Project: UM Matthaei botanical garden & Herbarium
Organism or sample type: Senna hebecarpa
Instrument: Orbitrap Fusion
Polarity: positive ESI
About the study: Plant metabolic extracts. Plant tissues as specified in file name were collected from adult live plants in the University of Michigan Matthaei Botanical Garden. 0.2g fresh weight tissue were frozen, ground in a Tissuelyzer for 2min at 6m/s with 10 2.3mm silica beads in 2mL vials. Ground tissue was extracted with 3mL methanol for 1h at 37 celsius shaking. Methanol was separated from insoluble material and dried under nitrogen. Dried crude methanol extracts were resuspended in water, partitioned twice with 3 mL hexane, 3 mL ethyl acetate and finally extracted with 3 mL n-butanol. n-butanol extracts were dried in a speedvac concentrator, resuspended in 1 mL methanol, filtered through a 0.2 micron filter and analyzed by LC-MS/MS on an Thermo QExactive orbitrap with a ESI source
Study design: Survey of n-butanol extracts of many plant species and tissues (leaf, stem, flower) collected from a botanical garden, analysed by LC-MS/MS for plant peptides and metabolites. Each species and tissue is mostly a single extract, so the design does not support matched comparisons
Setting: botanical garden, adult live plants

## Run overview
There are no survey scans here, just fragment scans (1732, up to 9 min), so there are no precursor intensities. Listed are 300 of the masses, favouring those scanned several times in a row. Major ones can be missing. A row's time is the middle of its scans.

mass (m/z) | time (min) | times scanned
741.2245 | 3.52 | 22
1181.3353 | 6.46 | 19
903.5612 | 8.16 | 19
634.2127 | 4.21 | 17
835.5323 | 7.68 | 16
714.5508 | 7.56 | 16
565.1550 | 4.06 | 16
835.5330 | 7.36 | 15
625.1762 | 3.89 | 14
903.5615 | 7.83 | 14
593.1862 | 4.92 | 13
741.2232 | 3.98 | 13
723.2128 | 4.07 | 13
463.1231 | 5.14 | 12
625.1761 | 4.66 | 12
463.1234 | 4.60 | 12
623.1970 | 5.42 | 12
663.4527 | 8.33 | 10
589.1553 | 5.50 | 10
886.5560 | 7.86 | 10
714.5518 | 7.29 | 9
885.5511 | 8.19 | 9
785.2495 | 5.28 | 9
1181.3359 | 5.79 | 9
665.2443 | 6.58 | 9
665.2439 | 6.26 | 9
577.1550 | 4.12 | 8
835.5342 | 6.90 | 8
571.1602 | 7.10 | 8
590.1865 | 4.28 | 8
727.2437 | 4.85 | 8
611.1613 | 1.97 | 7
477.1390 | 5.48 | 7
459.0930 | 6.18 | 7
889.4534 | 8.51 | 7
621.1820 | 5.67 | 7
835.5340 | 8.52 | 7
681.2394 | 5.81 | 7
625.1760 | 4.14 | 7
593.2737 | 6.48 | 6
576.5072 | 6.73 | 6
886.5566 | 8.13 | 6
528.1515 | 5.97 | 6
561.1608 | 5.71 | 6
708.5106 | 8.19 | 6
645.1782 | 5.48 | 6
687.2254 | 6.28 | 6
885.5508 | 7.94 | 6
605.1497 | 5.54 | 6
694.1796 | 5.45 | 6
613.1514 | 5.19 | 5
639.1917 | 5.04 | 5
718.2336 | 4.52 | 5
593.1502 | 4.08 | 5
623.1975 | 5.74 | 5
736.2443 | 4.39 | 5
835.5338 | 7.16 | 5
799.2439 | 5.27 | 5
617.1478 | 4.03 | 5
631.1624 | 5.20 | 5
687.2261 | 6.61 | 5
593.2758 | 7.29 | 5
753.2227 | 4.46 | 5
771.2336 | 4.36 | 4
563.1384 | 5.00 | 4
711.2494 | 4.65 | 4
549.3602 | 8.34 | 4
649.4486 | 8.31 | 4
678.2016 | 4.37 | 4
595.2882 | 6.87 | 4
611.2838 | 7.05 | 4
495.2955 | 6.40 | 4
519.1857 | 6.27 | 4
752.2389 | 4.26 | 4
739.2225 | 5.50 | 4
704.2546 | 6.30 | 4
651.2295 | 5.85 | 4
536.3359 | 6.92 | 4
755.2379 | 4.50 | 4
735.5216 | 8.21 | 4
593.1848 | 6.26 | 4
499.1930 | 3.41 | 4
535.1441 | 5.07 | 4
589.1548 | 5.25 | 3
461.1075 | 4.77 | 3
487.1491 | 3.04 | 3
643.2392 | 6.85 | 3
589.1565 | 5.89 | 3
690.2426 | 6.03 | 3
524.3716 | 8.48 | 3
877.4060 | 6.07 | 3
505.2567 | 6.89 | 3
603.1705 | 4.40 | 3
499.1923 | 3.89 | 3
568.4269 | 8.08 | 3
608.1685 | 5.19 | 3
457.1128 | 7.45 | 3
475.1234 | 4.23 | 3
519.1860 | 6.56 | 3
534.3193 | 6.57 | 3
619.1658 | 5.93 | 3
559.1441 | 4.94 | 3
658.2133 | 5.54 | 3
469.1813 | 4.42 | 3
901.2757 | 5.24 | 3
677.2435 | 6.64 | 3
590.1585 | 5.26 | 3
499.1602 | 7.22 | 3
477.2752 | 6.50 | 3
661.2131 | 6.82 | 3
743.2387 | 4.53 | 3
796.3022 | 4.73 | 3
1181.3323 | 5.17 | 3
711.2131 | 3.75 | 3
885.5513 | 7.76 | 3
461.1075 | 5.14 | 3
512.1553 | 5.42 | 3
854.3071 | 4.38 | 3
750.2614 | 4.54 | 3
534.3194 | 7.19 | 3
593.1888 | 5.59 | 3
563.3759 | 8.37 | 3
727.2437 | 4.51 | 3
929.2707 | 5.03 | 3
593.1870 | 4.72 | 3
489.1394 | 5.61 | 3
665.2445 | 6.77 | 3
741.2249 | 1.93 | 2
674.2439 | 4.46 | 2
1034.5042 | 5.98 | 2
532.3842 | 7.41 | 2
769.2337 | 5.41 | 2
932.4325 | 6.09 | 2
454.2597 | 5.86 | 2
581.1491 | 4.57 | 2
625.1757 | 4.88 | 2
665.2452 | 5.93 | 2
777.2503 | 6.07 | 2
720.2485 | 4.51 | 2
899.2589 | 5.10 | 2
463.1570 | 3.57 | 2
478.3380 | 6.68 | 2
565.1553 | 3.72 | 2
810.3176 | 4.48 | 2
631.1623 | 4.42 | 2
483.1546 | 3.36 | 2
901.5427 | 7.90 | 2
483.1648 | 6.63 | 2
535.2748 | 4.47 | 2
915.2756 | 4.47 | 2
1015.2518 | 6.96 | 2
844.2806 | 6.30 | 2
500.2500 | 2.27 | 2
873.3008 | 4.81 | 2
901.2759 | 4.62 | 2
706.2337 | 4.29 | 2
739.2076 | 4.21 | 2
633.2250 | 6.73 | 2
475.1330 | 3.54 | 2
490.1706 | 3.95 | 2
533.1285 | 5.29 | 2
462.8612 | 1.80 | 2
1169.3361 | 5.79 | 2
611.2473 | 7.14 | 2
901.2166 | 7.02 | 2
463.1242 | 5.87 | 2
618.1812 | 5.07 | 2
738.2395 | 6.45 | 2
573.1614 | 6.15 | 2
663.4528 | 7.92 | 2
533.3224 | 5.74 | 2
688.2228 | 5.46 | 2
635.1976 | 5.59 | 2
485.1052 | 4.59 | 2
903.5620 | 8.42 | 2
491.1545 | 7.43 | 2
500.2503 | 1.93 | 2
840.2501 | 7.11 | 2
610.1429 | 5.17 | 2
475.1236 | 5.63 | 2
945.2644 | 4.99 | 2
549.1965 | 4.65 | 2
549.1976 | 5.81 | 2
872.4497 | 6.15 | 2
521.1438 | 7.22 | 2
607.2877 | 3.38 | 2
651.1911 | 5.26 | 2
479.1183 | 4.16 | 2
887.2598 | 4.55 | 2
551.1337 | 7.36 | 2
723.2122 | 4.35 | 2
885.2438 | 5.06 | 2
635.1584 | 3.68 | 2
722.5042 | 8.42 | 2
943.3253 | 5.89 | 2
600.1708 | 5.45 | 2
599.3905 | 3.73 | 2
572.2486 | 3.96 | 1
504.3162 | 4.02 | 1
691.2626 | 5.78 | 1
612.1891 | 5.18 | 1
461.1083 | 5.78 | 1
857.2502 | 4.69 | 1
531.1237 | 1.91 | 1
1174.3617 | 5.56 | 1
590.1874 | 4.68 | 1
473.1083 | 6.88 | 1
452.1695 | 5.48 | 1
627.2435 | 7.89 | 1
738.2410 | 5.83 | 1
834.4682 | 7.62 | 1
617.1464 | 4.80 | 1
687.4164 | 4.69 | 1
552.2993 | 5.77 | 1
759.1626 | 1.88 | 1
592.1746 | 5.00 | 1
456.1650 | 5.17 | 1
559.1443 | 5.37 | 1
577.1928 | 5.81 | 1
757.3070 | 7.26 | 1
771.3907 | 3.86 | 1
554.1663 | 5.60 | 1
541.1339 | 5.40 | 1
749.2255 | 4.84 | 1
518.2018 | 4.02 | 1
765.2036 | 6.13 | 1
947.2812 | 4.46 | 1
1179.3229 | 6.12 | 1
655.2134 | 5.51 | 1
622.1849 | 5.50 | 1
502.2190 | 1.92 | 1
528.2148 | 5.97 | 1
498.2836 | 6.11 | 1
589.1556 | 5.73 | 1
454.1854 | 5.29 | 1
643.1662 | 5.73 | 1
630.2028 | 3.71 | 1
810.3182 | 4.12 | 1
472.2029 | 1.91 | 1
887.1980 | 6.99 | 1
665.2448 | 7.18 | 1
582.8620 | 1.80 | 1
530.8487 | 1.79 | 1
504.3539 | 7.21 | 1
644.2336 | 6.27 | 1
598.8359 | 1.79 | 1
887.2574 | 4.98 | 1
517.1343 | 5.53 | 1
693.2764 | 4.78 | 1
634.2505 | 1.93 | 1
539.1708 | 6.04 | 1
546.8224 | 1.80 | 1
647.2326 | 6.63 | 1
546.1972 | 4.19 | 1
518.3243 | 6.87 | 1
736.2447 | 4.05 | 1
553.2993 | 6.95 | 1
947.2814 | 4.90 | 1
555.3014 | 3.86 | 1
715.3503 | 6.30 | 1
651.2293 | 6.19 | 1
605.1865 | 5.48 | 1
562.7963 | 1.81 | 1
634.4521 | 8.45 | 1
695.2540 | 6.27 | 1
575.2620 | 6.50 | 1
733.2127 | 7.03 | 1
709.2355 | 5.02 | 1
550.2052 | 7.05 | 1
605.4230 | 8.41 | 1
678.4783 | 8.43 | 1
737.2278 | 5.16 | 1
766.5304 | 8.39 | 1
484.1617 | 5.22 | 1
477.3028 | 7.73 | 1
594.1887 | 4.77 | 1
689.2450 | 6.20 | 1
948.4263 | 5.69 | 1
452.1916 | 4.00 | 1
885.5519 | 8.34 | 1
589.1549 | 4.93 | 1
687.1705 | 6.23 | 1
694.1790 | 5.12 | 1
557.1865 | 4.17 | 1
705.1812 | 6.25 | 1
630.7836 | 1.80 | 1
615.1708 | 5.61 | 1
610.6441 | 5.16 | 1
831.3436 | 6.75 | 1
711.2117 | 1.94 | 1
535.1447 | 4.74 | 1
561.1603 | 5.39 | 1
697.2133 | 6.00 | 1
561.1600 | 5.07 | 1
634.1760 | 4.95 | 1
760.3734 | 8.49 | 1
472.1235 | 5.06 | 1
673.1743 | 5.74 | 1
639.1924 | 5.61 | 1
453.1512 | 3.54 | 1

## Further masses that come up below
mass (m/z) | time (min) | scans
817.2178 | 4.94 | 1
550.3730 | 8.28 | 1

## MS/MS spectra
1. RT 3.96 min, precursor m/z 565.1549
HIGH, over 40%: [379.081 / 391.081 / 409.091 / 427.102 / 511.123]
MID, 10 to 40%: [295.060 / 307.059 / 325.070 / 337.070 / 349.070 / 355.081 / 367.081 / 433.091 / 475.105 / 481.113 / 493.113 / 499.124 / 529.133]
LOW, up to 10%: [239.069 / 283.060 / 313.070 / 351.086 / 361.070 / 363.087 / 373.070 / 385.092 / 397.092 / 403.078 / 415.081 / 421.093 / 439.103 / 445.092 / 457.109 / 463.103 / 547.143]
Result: Isoschaftoside, C26H28O14, [M+H]+, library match (level 2). SMILES C1OC(c2c(O)c(C3OC(CO)C(O)C(O)C3O)c3oc(-c4ccc(O)cc4)cc(=O)c3c2O)C(O)C(O)C1O Could also be Schaftoside (O=c1cc(-c2ccc(O)cc2)oc2c(C3OCC(O)C(O)C3O)c(O)c(C3OC(CO)C(O)C(O)C3O)c(O)c12).
Fragment ions:
  529.133 C26H25O12+
  511.123 C26H23O11+
  499.124 C25H23O11+
  493.113 C26H21O10+
  481.113 C25H21O10+
  475.105 C26H19O9+
  463.103 C25H19O9+
  445.092 C25H17O8+
  439.103 C23H19O9+
  433.091 C24H17O8+
  427.102 C22H19O9+
  421.093 C23H17O8+
  415.081 C24H15O7+
  367.081 C20H15O7+
  355.081 C19H15O7+
  337.070 C19H13O6+
  325.070 C18H13O6+
  313.070 C17H13O6+
  307.059 C18H11O5+
  295.060 C17H11O5+

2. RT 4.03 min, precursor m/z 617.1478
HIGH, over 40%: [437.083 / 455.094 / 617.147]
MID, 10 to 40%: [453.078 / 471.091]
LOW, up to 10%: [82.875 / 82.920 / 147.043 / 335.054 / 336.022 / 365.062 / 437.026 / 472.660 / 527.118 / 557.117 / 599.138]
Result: Saponarin, O=c1cc(-c2ccc(O)cc2)oc2cc(OC3OC(CO)C(O)C(O)C3O)c(C3OC(CO)C(O)C(O)C3O)c(O)c12 or a close isomer (C27H30O15, [M+Na]+).
Possible structures for C27H30O15 [M+Na]+ (probability):
  Saponarin, O=c1cc(-c2ccc(O)cc2)oc2cc(OC3OC(CO)C(O)C(O)C3O)c(C3OC(CO)C(O)C(O)C3O)c(O)c12, p=0.38
  not listed, p=0.62
Fragment ions:
  617.147 C27H30NaO15+ (precursor)
  599.138 C27H28NaO14+
  471.091 C21H20NaO11+
  455.094 C21H20NaO10+
  453.078 C21H18NaO10+
  437.083 C21H18NaO9+
  365.062 C18H14NaO7+
  147.043 C9H7O2+

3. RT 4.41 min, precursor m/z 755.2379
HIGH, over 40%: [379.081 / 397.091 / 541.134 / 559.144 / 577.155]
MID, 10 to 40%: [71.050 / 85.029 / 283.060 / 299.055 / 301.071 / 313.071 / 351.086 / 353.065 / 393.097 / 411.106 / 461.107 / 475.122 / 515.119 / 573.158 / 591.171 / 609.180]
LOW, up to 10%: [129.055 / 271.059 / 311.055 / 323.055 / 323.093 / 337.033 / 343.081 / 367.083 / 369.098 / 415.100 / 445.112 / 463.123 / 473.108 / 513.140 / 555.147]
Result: [M+H]+ of C34H42O19; a weak lead is COc1cc2oc(-c3ccc(OC4OC(CO)C(O)C(O)C4O)cc3)cc(=O)c2c(O)c1C1OC(CO)C(O)C(O)C1OC1OC(C)C(O)C(O)C1O or something close to it.
Fragment ions:
  609.180 C28H33O15+
  591.171 C28H31O14+
  577.155 C27H29O14+
  573.158 C28H29O13+
  559.144 C27H27O13+
  515.119 C25H23O12+
  513.140 C26H25O11+
  475.122 C23H23O11+
  473.108 C23H21O11+
  461.107 C22H21O11+
  445.112 C22H21O10+
  411.106 C22H19O8+
  397.091 C21H17O8+
  393.097 C22H17O7+
  379.081 C21H15O7+
  369.098 C20H17O7+
  353.065 C19H13O7+
  351.086 C20H15O6+
  323.093 C19H15O5+
  323.055 C18H11O6+
  313.071 C17H13O6+
  311.055 C17H11O6+
  301.071 C16H13O6+
  299.055 C16H11O6+
  283.060 C16H11O5+
  271.059 C15H11O5+
  129.055 C6H9O3+
  85.029 C4H5O2+
  71.050 C4H7O+

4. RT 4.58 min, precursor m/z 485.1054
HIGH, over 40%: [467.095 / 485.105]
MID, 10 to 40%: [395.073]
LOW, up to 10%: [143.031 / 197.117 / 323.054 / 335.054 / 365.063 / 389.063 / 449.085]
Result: Likely Isoscoparin, COc1cc(-c2cc(=O)c3c(O)c(C4OC(CO)C(O)C(O)C4O)c(O)cc3o2)ccc1O or a close isomer (C22H22O11, [M+Na]+).
Possible structures for C22H22O11 [M+Na]+ (probability):
  Isoscoparin, COc1cc(-c2cc(=O)c3c(O)c(C4OC(CO)C(O)C(O)C4O)c(O)cc3o2)ccc1O, p=0.09
  Swertiajaponin, COc1cc2oc(-c3ccc(O)c(O)c3)cc(=O)c2c(O)c1C1OC(CO)C(O)C(O)C1O, p=0.04
  not listed, p=0.87
Fragment ions:
  485.105 C22H22NaO11+ (precursor)
  467.095 C22H20NaO10+
  395.073 C19H16NaO8+
  365.063 C18H14NaO7+
  197.117 C11H17O3+

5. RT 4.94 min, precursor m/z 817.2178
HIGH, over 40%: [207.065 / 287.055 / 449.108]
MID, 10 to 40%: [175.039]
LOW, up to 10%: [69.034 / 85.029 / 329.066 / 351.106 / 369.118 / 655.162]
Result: [M+H]+ of C38H40O20; a weak lead is COc1cc(C=CC(=O)OCC2OC(Oc3cc(O)c4c(=O)c(OC5OC(CO)C(O)C(O)C5O)c(-c5ccc(O)cc5)oc4c3)C(O)C(O)C2O)cc(OC)c1O or something close to it. Class: Flavonoids.
Possible structures for C38H40O20 [M+H]+ (probability):
  COc1cc(C=CC(=O)OCC2OC(Oc3cc(O)c4c(=O)c(OC5OC(CO)C(O)C(O)C5O)c(-c5ccc(O)cc5)oc4c3)C(O)C(O)C2O)cc(OC)c1O, p=0.24
  COc1cc(C=CC(=O)OCC2OC(Oc3ccc(-c4oc5cc(O)cc(O)c5c(=O)c4OC4OC(CO)C(O)C(O)C4O)cc3)C(O)C(O)C2O)cc(OC)c1O, p=0.13
  COc1cc(C=CC(=O)OC2C(COC3OC(CO)C(O)C(O)C3O)OC(Oc3cc4c(O)cc(=O)cc-4oc3-c3ccc(O)c(O)c3)C(O)C2O)cc(OC)c1O, p=0.10
  COc1cc(C=CC(=O)OCC2OC(Oc3c(-c4ccc(O)cc4)oc4cc(OC5OC(CO)C(O)C(O)C5O)cc(O)c4c3=O)C(O)C(O)C2O)cc(OC)c1O, p=0.09
  COc1cc(C=CC(=O)OC2C(Oc3c(-c4ccc(OC5OC(CO)C(O)C(O)C5O)cc4)oc4cc(O)cc(O)c4c3=O)OC(CO)C(O)C2O)cc(OC)c1O, p=0.05
  not listed, p=0.39
Fragment ions:
  449.108 C21H21O11+
  369.118 C17H21O9+
  287.055 C15H11O6+
  207.065 C11H11O4+
  175.039 C10H7O3+
  85.029 C4H5O2+

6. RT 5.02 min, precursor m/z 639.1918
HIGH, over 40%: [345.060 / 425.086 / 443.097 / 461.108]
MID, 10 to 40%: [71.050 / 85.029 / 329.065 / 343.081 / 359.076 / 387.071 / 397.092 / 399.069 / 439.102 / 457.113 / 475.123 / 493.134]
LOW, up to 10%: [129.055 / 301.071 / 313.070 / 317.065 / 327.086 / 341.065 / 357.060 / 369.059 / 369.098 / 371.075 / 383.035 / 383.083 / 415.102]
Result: [M+H]+ of C29H34O16; a weak lead is Demethoxycentaureidin 7-O-rutinoside, COc1cc(-c2cc(=O)c3c(O)c(OC)c(OC4OC(COC5OC(C)C(O)C(O)C5O)C(O)C(O)C4O)cc3o2)ccc1O or something close to it.
Fragment ions:
  493.134 C23H25O12+
  475.123 C23H23O11+
  461.108 C22H21O11+
  457.113 C23H21O10+
  443.097 C22H19O10+
  415.102 C21H19O9+
  399.069 C20H15O9+
  397.092 C21H17O8+
  387.071 C19H15O9+
  369.098 C20H17O7+
  369.059 C19H13O8+
  359.076 C18H15O8+
  357.060 C18H13O8+
  345.060 C17H13O8+
  343.081 C18H15O7+
  341.065 C18H13O7+
  329.065 C17H13O7+
  317.065 C16H13O7+
  313.070 C17H13O6+
  129.055 C6H9O3+
  85.029 C4H5O2+
  71.050 C4H7O+

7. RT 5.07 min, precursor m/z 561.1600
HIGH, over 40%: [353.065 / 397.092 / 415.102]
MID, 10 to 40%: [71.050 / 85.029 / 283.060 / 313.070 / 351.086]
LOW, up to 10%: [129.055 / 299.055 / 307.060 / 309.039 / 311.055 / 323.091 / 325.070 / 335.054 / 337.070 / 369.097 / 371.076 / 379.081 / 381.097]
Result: Likely cassiaoccidentalin A, CC1OC(c2c(O)cc3oc(-c4ccc(O)cc4)cc(=O)c3c2O)C(OC2OC(C)C(O)C(O)C2O)C(=O)C1O or a close isomer (C27H28O13, [M+H]+).
Fragment ions:
  415.102 C21H19O9+
  397.092 C21H17O8+
  379.081 C21H15O7+
  371.076 C19H15O8+
  353.065 C19H13O7+
  351.086 C20H15O6+
  313.070 C17H13O6+
  311.055 C17H11O6+
  299.055 C16H11O6+
  283.060 C16H11O5+
  129.055 C6H9O3+
  85.029 C4H5O2+
  71.050 C4H7O+

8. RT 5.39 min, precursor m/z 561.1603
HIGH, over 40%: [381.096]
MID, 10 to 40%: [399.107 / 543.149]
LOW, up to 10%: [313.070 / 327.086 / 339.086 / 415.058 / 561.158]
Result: Likely Apimaysin, CC1OC(c2c(O)cc3oc(-c4ccc(O)cc4)cc(=O)c3c2O)C(OC2OC(C)C(O)C(O)C2O)C(O)C1=O or a close isomer (C27H28O13, [M+H]+). Class: Flavonoids. This scan alone may not settle the call.
Possible structures for C27H28O13 [M+H]+ (probability):
  Apimaysin, CC1OC(c2c(O)cc3oc(-c4ccc(O)cc4)cc(=O)c3c2O)C(OC2OC(C)C(O)C(O)C2O)C(O)C1=O, p=0.38
  CC1OC(c2c(O)cc(O)c3c(=O)cc(-c4ccc(O)cc4)oc23)C(OC2OC(C)C(O)C(O)C2O)C(=O)C1O, p=0.26
  not listed, p=0.36
Fragment ions:
  561.158 C27H29O13+ (precursor)
  543.149 C27H27O12+
  399.107 C21H19O8+
  381.096 C21H17O7+
  339.086 C19H15O6+
  327.086 C18H15O6+
  313.070 C17H13O6+

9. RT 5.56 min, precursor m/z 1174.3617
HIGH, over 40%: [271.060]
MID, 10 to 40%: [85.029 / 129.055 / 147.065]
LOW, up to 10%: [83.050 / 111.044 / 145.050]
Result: [2M+NH4]+ of C27H30O14; a weak lead is Rhoifolin, CC1OC(OC2C(Oc3cc(O)c4c(=O)cc(-c5ccc(O)cc5)oc4c3)OC(CO)C(O)C2O)C(O)C(O)C1O or something close to it. Class: Flavonoids. Another ion of the same compound would help confirm this.
Fragment ions:
  271.060 C15H11O5+
  147.065 C6H11O4+
  129.055 C6H9O3+
  85.029 C4H5O2+

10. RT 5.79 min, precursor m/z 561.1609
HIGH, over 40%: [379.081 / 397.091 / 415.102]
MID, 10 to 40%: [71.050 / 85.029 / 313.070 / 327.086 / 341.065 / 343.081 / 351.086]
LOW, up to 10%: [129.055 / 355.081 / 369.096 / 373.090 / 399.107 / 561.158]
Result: Level 3: C27H28O13 | [M+H]+ | CC1OC(c2c(O)cc3oc(-c4ccc(O)cc4)cc(=O)c3c2O)C(OC2OC(C)C(O)C(O)C2O)C(O)C1=O or isomer.
Fragment ions:
  561.158 C27H29O13+ (precursor)
  415.102 C21H19O9+
  397.091 C21H17O8+
  379.081 C21H15O7+
  369.096 C20H17O7+
  351.086 C20H15O6+
  313.070 C17H13O6+
  129.055 C6H9O3+
  85.029 C4H5O2+
  71.050 C4H7O+

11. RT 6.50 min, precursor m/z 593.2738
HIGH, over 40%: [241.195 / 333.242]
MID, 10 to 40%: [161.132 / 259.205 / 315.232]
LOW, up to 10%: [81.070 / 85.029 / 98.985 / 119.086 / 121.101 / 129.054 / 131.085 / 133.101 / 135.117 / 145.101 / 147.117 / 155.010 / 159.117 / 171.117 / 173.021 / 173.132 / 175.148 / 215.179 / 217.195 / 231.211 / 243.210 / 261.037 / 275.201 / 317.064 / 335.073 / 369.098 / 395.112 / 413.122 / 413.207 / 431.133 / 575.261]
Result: Probably LPI 18:4, C27H45O12P, as [M+H]+.
Fragment ions:
  575.261 C27H44O11P+
  431.133 C15H28O12P+
  413.207 C21H34O6P+
  413.122 C15H26O11P+
  395.112 C15H24O10P+
  335.073 C9H20O11P+
  333.242 C21H33O3+
  317.064 C9H18O10P+
  315.232 C21H31O2+
  261.037 C6H14O9P+
  259.205 C18H27O+
  241.195 C18H25+
  217.195 C16H25+
  175.148 C13H19+
  173.132 C13H17+
  173.021 C3H10O6P+
  161.132 C12H17+
  159.117 C12H15+
  155.010 C3H8O5P+
  147.117 C11H15+
  145.101 C11H13+
  135.117 C10H15+
  133.101 C10H13+
  131.085 C10H11+
  129.054 C6H9O3+
  121.101 C9H13+

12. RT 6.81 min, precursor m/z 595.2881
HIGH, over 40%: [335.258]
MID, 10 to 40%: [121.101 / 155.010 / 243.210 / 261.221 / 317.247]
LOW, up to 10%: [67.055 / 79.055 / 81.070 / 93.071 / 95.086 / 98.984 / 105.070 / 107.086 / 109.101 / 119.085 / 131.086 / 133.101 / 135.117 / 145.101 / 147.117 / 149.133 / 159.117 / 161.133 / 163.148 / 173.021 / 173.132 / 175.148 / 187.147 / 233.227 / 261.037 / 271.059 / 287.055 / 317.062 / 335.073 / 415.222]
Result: Tentatively the lipid LPI 18:3 (C27H47O12P, [M+H]+).
Fragment ions:
  335.258 C21H35O3+
  335.073 C9H20O11P+
  317.247 C21H33O2+
  317.062 C9H18O10P+
  261.221 C18H29O+
  261.037 C6H14O9P+
  243.210 C18H27+
  233.227 C17H29+
  173.132 C13H17+
  173.021 C3H10O6P+
  163.148 C12H19+
  161.133 C12H17+
  159.117 C12H15+
  155.010 C3H8O5P+
  149.133 C11H17+
  147.117 C11H15+
  145.101 C11H13+
  135.117 C10H15+
  133.101 C10H13+
  131.086 C10H11+
  121.101 C9H13+
  119.085 C9H11+
  109.101 C8H13+
  107.086 C8H11+
  105.070 C8H9+
  95.086 C7H11+
  93.071 C7H9+
  81.070 C6H9+

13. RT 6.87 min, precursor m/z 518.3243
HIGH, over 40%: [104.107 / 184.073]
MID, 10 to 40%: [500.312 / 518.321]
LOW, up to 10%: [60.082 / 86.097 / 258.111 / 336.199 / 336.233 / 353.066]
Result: lysophosphatidylcholine; LPC 18:3; C26H48NO7P; [M+H]+.
Fragment ions:
  518.321 C26H49NO7P+ (precursor)
  500.312 C26H47NO6P+
  184.073 C5H15NO4P+
  104.107 C5H14NO+
  86.097 C5H12N+

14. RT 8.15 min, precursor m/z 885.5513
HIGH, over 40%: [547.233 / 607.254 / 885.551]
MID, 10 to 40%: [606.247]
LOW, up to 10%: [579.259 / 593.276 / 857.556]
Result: [M+H]+ of C55H72N4O6; a weak lead is Pheophytin-b, C=Cc1c(C)c2cc3nc(c4c5[nH]c(cc6nc(cc1[nH]2)C(C=O)=C6CC)c(C)c5C(=O)C4C(=O)OC)C(CCC(=O)OCC=C(C)CCCC(C)CCCC(C)CCCC(C)C)C3C or something close to it.
Fragment ions:
  885.551 C55H73N4O6+ (precursor)
  857.556 C54H73N4O5+
  607.254 C35H35N4O6+
  606.247 C35H34N4O6+•
  579.259 C34H35N4O5+
  547.233 C33H31N4O4+

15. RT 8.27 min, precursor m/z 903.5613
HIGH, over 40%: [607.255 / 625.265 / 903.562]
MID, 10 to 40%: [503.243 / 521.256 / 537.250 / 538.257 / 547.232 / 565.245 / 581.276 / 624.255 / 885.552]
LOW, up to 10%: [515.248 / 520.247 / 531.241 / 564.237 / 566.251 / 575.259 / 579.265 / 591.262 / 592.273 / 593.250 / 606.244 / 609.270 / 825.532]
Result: [M+H]+ of C55H74N4O7; a weak lead is C=Cc1c(C)c2cc3nc(c4c5nc(cc6[nH]c(cc1[nH]2)c(C)c6CC)C(C)=C5C(=O)OC4(O)C(=O)OC)C(CCC(=O)OCC=C(C)CCCC(C)CCCC(C)CCCC(C)C)C3C or something close to it.
Fragment ions:
  903.562 C55H75N4O7+ (precursor)
  885.552 C55H73N4O6+
  825.532 C53H69N4O4+
  625.265 C35H37N4O7+
  624.255 C35H36N4O7+•
  607.255 C35H35N4O6+
  592.273 C37H38NO6+
  591.262 C35H35N4O5+
  581.276 C34H37N4O5+
  565.245 C33H33N4O5+
  537.250 C32H33N4O4+
  531.241 C33H31N4O3+

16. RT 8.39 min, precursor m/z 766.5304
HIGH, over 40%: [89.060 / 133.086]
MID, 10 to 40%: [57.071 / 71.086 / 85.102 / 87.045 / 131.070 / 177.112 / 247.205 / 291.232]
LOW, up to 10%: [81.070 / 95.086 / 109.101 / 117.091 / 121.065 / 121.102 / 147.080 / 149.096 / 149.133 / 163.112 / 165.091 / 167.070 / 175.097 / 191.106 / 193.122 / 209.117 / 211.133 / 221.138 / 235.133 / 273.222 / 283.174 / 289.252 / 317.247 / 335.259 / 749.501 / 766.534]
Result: [M+NH4]+ of C39H72O13; a weak lead is CCCCCCCCCc1ccc(OCCOCCOCCOCCOCCOCCOCCOCCOCCOCCOCCOCCO)cc1 or something close to it.
Possible structures for C39H72O13 [M+NH4]+ (probability):
  CCCCCCCCCc1ccc(OCCOCCOCCOCCOCCOCCOCCOCCOCCOCCOCCOCCO)cc1, p=0.33
  CCCCCCC(C)(C)c1ccc(OCCOCCOCCOCCOCCOCCOCCOCCOCCOCCOCCOCCO)cc1, p=0.04
  not listed, p=0.63
Fragment ions:
  766.534 C39H76NO13+ (precursor)
  335.259 C21H35O3+
  291.232 C19H31O2+
  273.222 C19H29O+
  247.205 C17H27O+
  221.138 C10H21O5+
  177.112 C8H17O4+
  175.097 C8H15O4+
  165.091 C10H13O2+
  147.080 C10H11O+
  133.086 C6H13O3+
  131.070 C6H11O3+
  121.065 C8H9O+
  109.101 C8H13+
  95.086 C7H11+
  89.060 C4H9O2+
  87.045 C4H7O2+
  85.102 C6H13+
  71.086 C5H11+
  57.071 C4H9+

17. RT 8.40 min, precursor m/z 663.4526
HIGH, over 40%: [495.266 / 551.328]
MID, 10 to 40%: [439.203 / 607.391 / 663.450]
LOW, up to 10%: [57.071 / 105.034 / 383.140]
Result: Putatively Tris(2,4-di-tert-butylphenyl)phosphate (C42H63O4P, [M+H]+): CC(C)(C)c1ccc(OP(=O)(Oc2ccc(C(C)(C)C)cc2C(C)(C)C)Oc2ccc(C(C)(C)C)cc2C(C)(C)C)c(C(C)(C)C)c1.
Fragment ions:
  663.450 C42H64O4P+ (precursor)
  607.391 C38H56O4P+
  551.328 C34H48O4P+
  495.266 C30H40O4P+
  439.203 C26H32O4P+
  383.140 C22H24O4P+

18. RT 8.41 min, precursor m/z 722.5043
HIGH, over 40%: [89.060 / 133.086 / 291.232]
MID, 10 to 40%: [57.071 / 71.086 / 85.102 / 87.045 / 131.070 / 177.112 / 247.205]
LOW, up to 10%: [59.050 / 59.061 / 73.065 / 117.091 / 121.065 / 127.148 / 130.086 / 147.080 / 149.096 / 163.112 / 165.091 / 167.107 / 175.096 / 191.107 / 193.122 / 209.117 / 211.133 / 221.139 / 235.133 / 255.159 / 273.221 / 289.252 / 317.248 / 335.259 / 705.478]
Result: [M+NH4]+ of C37H68O12; a weak lead is CCCCCCCCCc1ccc(OCCOCCOCCOCCOCCOCCOCCOCCOCCOCCOCCO)cc1 or something close to it. Class: Phenol ethers.
Possible structures for C37H68O12 [M+NH4]+ (probability):
  CCCCCCCCCc1ccc(OCCOCCOCCOCCOCCOCCOCCOCCOCCOCCOCCO)cc1, p=0.37
  CCCCCCC(C)(C)c1ccc(OCCOCCOCCOCCOCCOCCOCCOCCOCCOCCOCCO)cc1, p=0.11
  CCC(C)CCC(CC)c1ccc(OCCOCCOCCOCCOCCOCCOCCOCCOCCOCCOCCO)cc1, p=0.06
  not listed, p=0.46
Fragment ions:
  705.478 C37H69O12+
  335.259 C21H35O3+
  291.232 C19H31O2+
  273.221 C19H29O+
  247.205 C17H27O+
  221.139 C10H21O5+
  191.107 C12H15O2+
  177.112 C8H17O4+
  175.096 C8H15O4+
  165.091 C10H13O2+
  147.080 C10H11O+
  133.086 C6H13O3+
  131.070 C6H11O3+
  121.065 C8H9O+
  89.060 C4H9O2+
  87.045 C4H7O2+
  85.102 C6H13+
  71.086 C5H11+
  57.071 C4H9+

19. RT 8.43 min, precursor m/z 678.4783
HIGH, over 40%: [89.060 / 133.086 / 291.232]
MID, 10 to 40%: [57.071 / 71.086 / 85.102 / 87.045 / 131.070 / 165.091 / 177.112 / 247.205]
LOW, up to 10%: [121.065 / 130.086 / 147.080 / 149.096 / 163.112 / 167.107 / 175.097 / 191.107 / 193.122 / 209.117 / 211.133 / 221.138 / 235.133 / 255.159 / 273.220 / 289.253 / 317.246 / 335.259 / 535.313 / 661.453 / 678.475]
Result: [M+NH4]+ of C35H64O11; a weak lead is CCCCCCCCCc1ccc(OCCOCCOCCOCCOCCOCCOCCOCCOCCOCCO)cc1 or something close to it.
Possible structures for C35H64O11 [M+NH4]+ (probability):
  CCCCCCCCCc1ccc(OCCOCCOCCOCCOCCOCCOCCOCCOCCOCCO)cc1, p=0.18
  CCCCCCC(C)(C)c1ccc(OCCOCCOCCOCCOCCOCCOCCOCCOCCOCCO)cc1, p=0.14
  CC(C)CC(C)CC(C)c1ccc(OCCOCCOCCOCCOCCOCCOCCOCCOCCOCCO)cc1, p=0.06
  not listed, p=0.62
Fragment ions:
  678.475 C35H68NO11+ (precursor)
  661.453 C35H65O11+
  335.259 C21H35O3+
  291.232 C19H31O2+
  247.205 C17H27O+
  221.138 C10H21O5+
  211.133 C12H19O3+
  209.117 C12H17O3+
  191.107 C12H15O2+
  177.112 C8H17O4+
  175.097 C8H15O4+
  165.091 C10H13O2+
  149.096 C10H13O+
  147.080 C10H11O+
  133.086 C6H13O3+
  131.070 C6H11O3+
  121.065 C8H9O+
  89.060 C4H9O2+
  87.045 C4H7O2+
  85.102 C6H13+
  71.086 C5H11+
  57.071 C4H9+

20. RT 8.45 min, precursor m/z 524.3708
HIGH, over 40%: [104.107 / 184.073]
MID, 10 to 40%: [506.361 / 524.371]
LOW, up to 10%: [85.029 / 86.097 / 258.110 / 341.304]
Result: LPC 18:0, C26H54NO7P, [M+H]+; lysophosphatidylcholine by its class-specific fragments. The spectrum gives chain length, not branching or attachment site.
Fragment ions:
  524.371 C26H55NO7P+ (precursor)
  506.361 C26H53NO6P+
  184.073 C5H15NO4P+
  104.107 C5H14NO+
  86.097 C5H12N+

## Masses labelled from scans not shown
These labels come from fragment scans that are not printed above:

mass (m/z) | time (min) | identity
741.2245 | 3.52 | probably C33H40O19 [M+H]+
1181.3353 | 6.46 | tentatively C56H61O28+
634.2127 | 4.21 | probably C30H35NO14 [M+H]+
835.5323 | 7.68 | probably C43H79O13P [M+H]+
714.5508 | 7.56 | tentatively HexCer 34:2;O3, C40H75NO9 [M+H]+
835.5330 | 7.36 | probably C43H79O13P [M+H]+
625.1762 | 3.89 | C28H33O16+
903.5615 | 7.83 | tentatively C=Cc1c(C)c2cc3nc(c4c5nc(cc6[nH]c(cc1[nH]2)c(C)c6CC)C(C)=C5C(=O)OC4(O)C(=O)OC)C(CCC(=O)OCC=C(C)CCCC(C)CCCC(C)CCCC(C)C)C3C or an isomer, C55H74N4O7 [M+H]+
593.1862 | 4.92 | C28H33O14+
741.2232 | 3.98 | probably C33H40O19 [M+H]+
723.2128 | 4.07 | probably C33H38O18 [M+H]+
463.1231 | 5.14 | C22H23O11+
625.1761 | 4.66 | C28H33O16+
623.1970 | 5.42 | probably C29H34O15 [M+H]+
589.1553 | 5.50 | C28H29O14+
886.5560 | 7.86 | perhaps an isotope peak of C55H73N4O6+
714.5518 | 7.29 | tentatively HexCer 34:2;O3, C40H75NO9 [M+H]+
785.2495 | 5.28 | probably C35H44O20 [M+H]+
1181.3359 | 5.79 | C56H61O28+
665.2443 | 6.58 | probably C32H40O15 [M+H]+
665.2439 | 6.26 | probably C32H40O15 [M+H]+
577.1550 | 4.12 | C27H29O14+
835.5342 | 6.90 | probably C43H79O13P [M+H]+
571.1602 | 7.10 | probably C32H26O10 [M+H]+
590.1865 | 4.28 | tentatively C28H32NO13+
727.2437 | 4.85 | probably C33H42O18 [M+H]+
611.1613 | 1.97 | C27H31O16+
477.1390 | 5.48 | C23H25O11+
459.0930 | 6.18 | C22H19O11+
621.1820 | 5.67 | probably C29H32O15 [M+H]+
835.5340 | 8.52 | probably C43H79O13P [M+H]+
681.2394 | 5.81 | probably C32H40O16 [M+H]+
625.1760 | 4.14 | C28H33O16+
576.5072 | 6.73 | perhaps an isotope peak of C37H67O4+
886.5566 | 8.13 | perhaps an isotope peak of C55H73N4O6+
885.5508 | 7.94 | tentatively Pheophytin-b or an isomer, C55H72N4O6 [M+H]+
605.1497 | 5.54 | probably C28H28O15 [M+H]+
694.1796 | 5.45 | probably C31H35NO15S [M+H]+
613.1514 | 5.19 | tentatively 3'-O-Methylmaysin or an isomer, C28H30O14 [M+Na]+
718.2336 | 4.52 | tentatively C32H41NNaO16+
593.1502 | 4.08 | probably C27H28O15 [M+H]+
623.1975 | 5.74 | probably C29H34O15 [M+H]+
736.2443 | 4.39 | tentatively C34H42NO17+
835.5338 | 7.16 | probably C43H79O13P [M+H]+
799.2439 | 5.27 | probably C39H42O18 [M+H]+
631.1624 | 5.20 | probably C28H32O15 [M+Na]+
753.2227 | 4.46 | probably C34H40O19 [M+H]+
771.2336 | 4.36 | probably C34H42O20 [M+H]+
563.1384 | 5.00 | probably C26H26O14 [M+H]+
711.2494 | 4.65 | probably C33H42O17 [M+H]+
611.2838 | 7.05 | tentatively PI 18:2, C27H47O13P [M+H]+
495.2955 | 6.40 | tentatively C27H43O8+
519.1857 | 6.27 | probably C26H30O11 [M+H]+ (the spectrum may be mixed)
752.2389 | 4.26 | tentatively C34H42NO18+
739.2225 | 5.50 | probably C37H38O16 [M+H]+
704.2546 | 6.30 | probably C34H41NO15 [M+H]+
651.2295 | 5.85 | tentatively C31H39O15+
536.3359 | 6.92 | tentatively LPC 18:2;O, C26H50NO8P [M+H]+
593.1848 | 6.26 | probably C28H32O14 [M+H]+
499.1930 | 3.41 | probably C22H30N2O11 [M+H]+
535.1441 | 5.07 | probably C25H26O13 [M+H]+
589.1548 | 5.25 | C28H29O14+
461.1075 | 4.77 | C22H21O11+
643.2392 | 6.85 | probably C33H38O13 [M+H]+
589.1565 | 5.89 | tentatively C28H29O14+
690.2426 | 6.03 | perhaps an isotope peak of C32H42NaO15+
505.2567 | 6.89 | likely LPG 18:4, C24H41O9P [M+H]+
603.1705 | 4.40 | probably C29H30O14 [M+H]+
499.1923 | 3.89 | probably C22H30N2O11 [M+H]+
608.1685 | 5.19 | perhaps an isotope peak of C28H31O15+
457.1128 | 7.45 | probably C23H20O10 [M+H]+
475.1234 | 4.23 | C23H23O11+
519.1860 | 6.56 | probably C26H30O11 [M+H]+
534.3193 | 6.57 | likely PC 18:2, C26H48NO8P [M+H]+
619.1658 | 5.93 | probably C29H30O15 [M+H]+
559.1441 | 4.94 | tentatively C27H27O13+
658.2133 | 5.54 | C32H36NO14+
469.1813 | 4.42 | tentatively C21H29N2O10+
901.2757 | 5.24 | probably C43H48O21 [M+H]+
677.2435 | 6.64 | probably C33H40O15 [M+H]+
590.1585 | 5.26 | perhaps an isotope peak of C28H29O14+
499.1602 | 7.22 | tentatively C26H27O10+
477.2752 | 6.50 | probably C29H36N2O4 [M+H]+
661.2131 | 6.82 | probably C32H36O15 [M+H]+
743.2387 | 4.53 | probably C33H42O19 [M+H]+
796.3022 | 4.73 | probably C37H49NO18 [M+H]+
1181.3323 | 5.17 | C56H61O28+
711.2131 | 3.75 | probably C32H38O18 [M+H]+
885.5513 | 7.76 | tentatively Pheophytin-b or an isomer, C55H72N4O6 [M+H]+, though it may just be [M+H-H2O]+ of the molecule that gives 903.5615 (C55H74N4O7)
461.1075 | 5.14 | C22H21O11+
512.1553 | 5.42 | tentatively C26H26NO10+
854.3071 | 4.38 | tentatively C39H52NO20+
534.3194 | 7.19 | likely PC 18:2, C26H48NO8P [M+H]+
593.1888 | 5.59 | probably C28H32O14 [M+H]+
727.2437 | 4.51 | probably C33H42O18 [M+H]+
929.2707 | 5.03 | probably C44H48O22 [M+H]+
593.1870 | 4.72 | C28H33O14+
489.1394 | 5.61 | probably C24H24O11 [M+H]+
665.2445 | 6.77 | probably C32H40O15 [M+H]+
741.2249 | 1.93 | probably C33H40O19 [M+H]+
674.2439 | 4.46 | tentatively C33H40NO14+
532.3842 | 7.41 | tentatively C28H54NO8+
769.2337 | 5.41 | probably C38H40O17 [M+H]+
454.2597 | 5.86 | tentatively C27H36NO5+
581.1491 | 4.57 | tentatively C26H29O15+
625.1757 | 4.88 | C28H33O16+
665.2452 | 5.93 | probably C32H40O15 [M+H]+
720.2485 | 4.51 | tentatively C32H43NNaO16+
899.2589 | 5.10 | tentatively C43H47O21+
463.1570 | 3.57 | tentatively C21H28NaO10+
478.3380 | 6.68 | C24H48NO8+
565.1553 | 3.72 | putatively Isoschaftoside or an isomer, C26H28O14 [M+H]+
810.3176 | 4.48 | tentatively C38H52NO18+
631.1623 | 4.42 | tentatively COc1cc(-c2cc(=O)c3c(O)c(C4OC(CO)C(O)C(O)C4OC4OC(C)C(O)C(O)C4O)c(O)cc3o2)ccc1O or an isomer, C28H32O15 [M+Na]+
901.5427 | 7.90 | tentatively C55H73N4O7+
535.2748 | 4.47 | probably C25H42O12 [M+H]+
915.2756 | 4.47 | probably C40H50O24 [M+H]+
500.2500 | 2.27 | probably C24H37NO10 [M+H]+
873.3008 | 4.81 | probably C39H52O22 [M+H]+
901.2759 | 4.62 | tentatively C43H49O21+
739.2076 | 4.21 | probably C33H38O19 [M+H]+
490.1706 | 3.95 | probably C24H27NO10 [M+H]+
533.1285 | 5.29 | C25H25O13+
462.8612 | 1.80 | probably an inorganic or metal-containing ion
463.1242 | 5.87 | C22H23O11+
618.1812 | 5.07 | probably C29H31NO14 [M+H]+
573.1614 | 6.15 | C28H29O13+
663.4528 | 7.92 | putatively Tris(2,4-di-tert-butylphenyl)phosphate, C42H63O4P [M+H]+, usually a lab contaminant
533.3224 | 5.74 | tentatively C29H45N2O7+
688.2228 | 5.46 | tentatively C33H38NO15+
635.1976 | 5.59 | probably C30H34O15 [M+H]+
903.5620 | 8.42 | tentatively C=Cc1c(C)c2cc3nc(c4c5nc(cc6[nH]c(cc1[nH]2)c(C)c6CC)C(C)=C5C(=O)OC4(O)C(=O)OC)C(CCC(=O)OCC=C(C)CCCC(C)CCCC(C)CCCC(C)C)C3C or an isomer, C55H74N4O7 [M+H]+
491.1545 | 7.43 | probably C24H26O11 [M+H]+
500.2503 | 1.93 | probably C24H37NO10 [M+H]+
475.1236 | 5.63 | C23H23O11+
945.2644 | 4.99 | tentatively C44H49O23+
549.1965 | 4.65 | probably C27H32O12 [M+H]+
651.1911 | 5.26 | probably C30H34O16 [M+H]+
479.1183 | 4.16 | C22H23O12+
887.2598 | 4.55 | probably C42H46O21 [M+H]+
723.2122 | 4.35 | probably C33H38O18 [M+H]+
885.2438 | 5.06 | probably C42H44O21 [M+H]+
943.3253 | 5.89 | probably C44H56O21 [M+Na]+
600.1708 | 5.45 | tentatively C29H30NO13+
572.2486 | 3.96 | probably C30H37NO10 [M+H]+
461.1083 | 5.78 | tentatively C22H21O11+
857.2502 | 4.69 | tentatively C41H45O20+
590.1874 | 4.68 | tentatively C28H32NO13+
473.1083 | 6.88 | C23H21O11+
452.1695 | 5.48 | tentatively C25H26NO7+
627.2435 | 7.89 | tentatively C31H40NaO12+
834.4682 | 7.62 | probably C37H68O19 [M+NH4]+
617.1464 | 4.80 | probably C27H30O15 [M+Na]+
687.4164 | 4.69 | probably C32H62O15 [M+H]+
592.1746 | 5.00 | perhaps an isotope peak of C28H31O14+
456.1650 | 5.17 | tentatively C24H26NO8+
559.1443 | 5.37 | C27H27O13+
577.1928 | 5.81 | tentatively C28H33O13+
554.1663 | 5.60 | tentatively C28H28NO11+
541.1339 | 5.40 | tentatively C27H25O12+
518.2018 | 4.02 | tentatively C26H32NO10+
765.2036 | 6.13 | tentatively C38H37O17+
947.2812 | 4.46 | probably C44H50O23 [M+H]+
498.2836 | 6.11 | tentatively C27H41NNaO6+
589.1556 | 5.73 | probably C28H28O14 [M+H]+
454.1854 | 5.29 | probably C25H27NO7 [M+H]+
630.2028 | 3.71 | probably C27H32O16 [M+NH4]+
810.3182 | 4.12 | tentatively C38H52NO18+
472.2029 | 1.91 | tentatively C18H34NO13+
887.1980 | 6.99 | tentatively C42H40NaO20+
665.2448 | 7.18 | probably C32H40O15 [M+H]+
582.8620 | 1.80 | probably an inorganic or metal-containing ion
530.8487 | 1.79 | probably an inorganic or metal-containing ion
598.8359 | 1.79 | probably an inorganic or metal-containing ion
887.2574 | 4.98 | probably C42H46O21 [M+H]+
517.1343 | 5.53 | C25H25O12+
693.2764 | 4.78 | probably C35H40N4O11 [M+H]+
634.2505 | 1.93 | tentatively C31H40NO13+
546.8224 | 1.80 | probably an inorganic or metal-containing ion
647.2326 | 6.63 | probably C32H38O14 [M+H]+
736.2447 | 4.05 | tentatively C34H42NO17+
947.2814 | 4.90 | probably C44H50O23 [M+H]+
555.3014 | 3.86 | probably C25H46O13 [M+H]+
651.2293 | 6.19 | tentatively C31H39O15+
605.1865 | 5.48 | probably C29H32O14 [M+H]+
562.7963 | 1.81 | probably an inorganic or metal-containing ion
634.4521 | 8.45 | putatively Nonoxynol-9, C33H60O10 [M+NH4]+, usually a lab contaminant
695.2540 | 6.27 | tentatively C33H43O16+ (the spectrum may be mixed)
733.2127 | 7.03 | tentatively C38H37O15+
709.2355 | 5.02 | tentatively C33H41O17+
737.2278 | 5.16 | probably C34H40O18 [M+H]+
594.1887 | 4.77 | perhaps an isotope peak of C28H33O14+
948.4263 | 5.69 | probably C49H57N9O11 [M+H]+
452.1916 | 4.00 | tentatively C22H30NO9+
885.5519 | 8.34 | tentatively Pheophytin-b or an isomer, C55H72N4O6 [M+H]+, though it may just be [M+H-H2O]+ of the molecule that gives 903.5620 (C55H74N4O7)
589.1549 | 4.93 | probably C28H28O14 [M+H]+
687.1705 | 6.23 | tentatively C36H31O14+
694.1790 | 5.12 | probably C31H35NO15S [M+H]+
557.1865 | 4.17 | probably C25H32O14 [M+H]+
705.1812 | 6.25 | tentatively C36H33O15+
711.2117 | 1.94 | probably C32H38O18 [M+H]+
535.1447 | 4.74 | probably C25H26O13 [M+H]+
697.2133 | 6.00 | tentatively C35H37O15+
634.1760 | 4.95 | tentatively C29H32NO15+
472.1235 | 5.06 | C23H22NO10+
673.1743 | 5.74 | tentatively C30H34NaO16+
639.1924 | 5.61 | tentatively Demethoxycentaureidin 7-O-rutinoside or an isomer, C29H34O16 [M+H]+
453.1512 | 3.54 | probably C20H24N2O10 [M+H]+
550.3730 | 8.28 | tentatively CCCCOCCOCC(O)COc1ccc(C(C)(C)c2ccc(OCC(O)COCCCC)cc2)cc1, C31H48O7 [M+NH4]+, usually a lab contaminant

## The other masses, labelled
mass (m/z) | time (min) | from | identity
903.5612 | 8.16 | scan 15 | tentatively C=Cc1c(C)c2cc3nc(c4c5nc(cc6[nH]c(cc1[nH]2)c(C)c6CC)C(C)=C5C(=O)OC4(O)C(=O)OC)C(CCC(=O)OCC=C(C)CCCC(C)CCCC(C)CCCC(C)C)C3C or an isomer, C55H74N4O7 [M+H]+
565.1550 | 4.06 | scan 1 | putatively Isoschaftoside or an isomer, C26H28O14 [M+H]+
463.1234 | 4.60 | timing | probably [M+H]+ of the molecule that gives 485.1052 (likely Isoscoparin or an isomer)
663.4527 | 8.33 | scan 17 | putatively Tris(2,4-di-tert-butylphenyl)phosphate, C42H63O4P [M+H]+, usually a lab contaminant
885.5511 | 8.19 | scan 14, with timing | tentatively Pheophytin-b or an isomer, C55H72N4O6 [M+H]+, though it may just be [M+H-H2O]+ of the molecule that gives 903.5612 (C55H74N4O7)
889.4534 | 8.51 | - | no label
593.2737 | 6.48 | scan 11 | likely LPI 18:4, C27H45O12P [M+H]+
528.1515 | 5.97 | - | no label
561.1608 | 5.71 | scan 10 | tentatively CC1OC(c2c(O)cc3oc(-c4ccc(O)cc4)cc(=O)c3c2O)C(OC2OC(C)C(O)C(O)C2O)C(O)C1=O or an isomer, C27H28O13 [M+H]+
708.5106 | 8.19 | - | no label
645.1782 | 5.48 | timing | probably [M+Na]+ of the molecule that gives 623.1970 (C29H34O15)
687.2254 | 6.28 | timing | probably [M+Na]+ of the molecule that gives 665.2439 (C32H40O15)
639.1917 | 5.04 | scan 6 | tentatively Demethoxycentaureidin 7-O-rutinoside or an isomer, C29H34O16 [M+H]+
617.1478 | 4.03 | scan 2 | Saponarin or an isomer, C27H30O15 [M+Na]+
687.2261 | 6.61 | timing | probably [M+Na]+ of the molecule that gives 665.2443 (C32H40O15)
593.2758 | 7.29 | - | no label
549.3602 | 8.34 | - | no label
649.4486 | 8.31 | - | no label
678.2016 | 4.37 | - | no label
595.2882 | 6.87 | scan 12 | tentatively LPI 18:3, C27H47O12P [M+H]+
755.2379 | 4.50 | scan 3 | tentatively COc1cc2oc(-c3ccc(OC4OC(CO)C(O)C(O)C4O)cc3)cc(=O)c2c(O)c1C1OC(CO)C(O)C(O)C1OC1OC(C)C(O)C(O)C1O or an isomer, C34H42O19 [M+H]+
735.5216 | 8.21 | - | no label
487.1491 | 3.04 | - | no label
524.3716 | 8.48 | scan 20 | LPC 18:0, C26H54NO7P [M+H]+
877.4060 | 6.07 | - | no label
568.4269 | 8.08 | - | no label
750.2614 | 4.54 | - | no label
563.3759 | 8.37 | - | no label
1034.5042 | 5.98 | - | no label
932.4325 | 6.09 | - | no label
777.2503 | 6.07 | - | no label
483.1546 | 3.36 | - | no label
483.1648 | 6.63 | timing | probably [M+H-2H2O]+ of the molecule that gives 519.1860 (C26H30O11)
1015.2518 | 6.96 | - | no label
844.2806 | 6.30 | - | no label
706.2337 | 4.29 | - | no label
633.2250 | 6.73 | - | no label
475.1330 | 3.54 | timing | probably [M+Na]+ of the molecule that gives 453.1512 (C20H24N2O10)
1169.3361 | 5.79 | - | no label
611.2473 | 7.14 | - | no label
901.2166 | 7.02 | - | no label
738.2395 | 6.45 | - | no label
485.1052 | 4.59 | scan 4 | likely Isoscoparin or an isomer, C22H22O11 [M+Na]+
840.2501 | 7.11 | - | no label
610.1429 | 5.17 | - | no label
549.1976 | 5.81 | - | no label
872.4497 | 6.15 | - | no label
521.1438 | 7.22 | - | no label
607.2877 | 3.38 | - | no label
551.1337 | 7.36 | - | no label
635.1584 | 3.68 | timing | probably [M+Na]+ of the molecule that gives 630.2028 (C27H32O16)
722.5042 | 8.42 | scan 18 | tentatively CCCCCCCCCc1ccc(OCCOCCOCCOCCOCCOCCOCCOCCOCCOCCOCCO)cc1 or an isomer, C37H68O12 [M+NH4]+, usually a lab contaminant
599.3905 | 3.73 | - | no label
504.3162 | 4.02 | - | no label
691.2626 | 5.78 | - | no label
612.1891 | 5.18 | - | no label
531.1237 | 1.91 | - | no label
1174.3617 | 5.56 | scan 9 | tentatively Rhoifolin or an isomer, C27H30O14 [2M+NH4]+
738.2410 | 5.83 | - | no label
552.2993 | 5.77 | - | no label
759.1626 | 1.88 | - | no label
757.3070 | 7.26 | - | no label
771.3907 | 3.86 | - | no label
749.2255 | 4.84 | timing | probably [M+Na]+ of the molecule that gives 727.2437 (C33H42O18)
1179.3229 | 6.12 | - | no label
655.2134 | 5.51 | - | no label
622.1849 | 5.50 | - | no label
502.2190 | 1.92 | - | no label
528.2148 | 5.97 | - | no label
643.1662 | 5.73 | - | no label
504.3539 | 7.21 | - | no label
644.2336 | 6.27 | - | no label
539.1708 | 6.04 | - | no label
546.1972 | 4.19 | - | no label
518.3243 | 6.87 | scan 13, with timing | LPC 18:3, C26H48NO7P [M+H]+, though it may just be [M+H-H2O]+ of the molecule that gives 536.3359 (tentatively LPC 18:2;O)
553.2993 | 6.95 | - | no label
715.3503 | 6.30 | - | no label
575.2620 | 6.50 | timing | probably [M+H-H2O]+ of the molecule that gives 593.2737 (likely LPI 18:4)
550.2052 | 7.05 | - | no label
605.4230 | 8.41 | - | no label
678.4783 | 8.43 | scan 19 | tentatively CCCCCCCCCc1ccc(OCCOCCOCCOCCOCCOCCOCCOCCOCCOCCO)cc1 or an isomer, C35H64O11 [M+NH4]+, usually a lab contaminant
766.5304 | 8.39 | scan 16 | tentatively CCCCCCCCCc1ccc(OCCOCCOCCOCCOCCOCCOCCOCCOCCOCCOCCOCCO)cc1 or an isomer, C39H72O13 [M+NH4]+, usually a lab contaminant
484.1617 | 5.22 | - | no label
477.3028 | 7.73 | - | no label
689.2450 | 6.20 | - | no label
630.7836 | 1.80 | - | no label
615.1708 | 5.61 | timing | probably [M+Na]+ of the molecule that gives 593.1888 (C28H32O14)
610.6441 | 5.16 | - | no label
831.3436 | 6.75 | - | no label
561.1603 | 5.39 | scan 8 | likely Apimaysin or an isomer, C27H28O13 [M+H]+
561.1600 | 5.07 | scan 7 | likely cassiaoccidentalin A or an isomer, C27H28O13 [M+H]+
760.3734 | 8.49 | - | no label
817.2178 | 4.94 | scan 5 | tentatively COc1cc(C=CC(=O)OCC2OC(Oc3cc(O)c4c(=O)c(OC5OC(CO)C(O)C(O)C5O)c(-c5ccc(O)cc5)oc4c3)C(O)C(O)C2O)cc(OC)c1O or an isomer, C38H40O20 [M+H]+

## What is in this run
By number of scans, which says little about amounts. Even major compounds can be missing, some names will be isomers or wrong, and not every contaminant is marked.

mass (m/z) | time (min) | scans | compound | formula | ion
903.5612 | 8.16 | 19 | tentatively C=Cc1c(C)c2cc3nc(c4c5nc(cc6[nH]c(cc1[nH]2)c(C)c6CC)C(C)=C5C(=O)OC4(O)C(=O)OC)C(CCC(=O)OCC=C(C)CCCC(C)CCCC(C)CCCC(C)C)C3C or an isomer | C55H74N4O7 | [M+H]+
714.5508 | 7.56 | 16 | tentatively HexCer 34:2;O3 | C40H75NO9 | [M+H]+
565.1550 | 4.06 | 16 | putatively Isoschaftoside or an isomer | C26H28O14 | [M+H]+
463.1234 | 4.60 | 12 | likely Isoscoparin or an isomer | C22H22O11 | probably [M+H]+
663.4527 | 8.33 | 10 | putatively Tris(2,4-di-tert-butylphenyl)phosphate, usually a lab contaminant | C42H63O4P | [M+H]+
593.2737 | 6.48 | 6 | likely LPI 18:4 | C27H45O12P | [M+H]+
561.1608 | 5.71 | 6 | tentatively CC1OC(c2c(O)cc3oc(-c4ccc(O)cc4)cc(=O)c3c2O)C(OC2OC(C)C(O)C(O)C2O)C(O)C1=O or an isomer | C27H28O13 | [M+H]+
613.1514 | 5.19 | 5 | tentatively 3'-O-Methylmaysin or an isomer | C28H30O14 | [M+Na]+
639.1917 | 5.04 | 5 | tentatively Demethoxycentaureidin 7-O-rutinoside or an isomer | C29H34O16 | [M+H]+
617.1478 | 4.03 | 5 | Saponarin or an isomer | C27H30O15 | [M+Na]+
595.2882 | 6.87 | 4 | tentatively LPI 18:3 | C27H47O12P | [M+H]+
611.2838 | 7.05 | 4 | tentatively PI 18:2 | C27H47O13P | [M+H]+
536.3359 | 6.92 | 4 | tentatively LPC 18:2;O | C26H50NO8P | [M+H]+
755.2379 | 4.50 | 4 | tentatively COc1cc2oc(-c3ccc(OC4OC(CO)C(O)C(O)C4O)cc3)cc(=O)c2c(O)c1C1OC(CO)C(O)C(O)C1OC1OC(C)C(O)C(O)C1O or an isomer | C34H42O19 | [M+H]+
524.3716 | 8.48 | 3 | LPC 18:0 | C26H54NO7P | [M+H]+
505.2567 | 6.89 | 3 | likely LPG 18:4 | C24H41O9P | [M+H]+
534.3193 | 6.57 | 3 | likely PC 18:2 | C26H48NO8P | [M+H]+
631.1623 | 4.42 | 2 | tentatively COc1cc(-c2cc(=O)c3c(O)c(C4OC(CO)C(O)C(O)C4OC4OC(C)C(O)C(O)C4O)c(O)cc3o2)ccc1O or an isomer | C28H32O15 | [M+Na]+
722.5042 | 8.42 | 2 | tentatively CCCCCCCCCc1ccc(OCCOCCOCCOCCOCCOCCOCCOCCOCCOCCOCCO)cc1 or an isomer, usually a lab contaminant | C37H68O12 | [M+NH4]+
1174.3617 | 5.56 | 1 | tentatively Rhoifolin or an isomer | C27H30O14 | [2M+NH4]+
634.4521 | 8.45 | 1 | putatively Nonoxynol-9, usually a lab contaminant | C33H60O10 | [M+NH4]+
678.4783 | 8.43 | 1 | tentatively CCCCCCCCCc1ccc(OCCOCCOCCOCCOCCOCCOCCOCCOCCOCCO)cc1 or an isomer, usually a lab contaminant | C35H64O11 | [M+NH4]+
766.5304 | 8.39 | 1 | tentatively CCCCCCCCCc1ccc(OCCOCCOCCOCCOCCOCCOCCOCCOCCOCCOCCOCCO)cc1 or an isomer, usually a lab contaminant | C39H72O13 | [M+NH4]+
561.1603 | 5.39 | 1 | likely Apimaysin or an isomer | C27H28O13 | [M+H]+
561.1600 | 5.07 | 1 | likely cassiaoccidentalin A or an isomer | C27H28O13 | [M+H]+
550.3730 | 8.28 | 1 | tentatively CCCCOCCOCC(O)COc1ccc(C(C)(C)c2ccc(OCC(O)COCCCC)cc2)cc1, usually a lab contaminant | C31H48O7 | [M+NH4]+
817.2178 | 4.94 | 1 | tentatively COc1cc(C=CC(=O)OCC2OC(Oc3cc(O)c4c(=O)c(OC5OC(CO)C(O)C(O)C5O)c(-c5ccc(O)cc5)oc4c3)C(O)C(O)C2O)cc(OC)c1O or an isomer | C38H40O20 | [M+H]+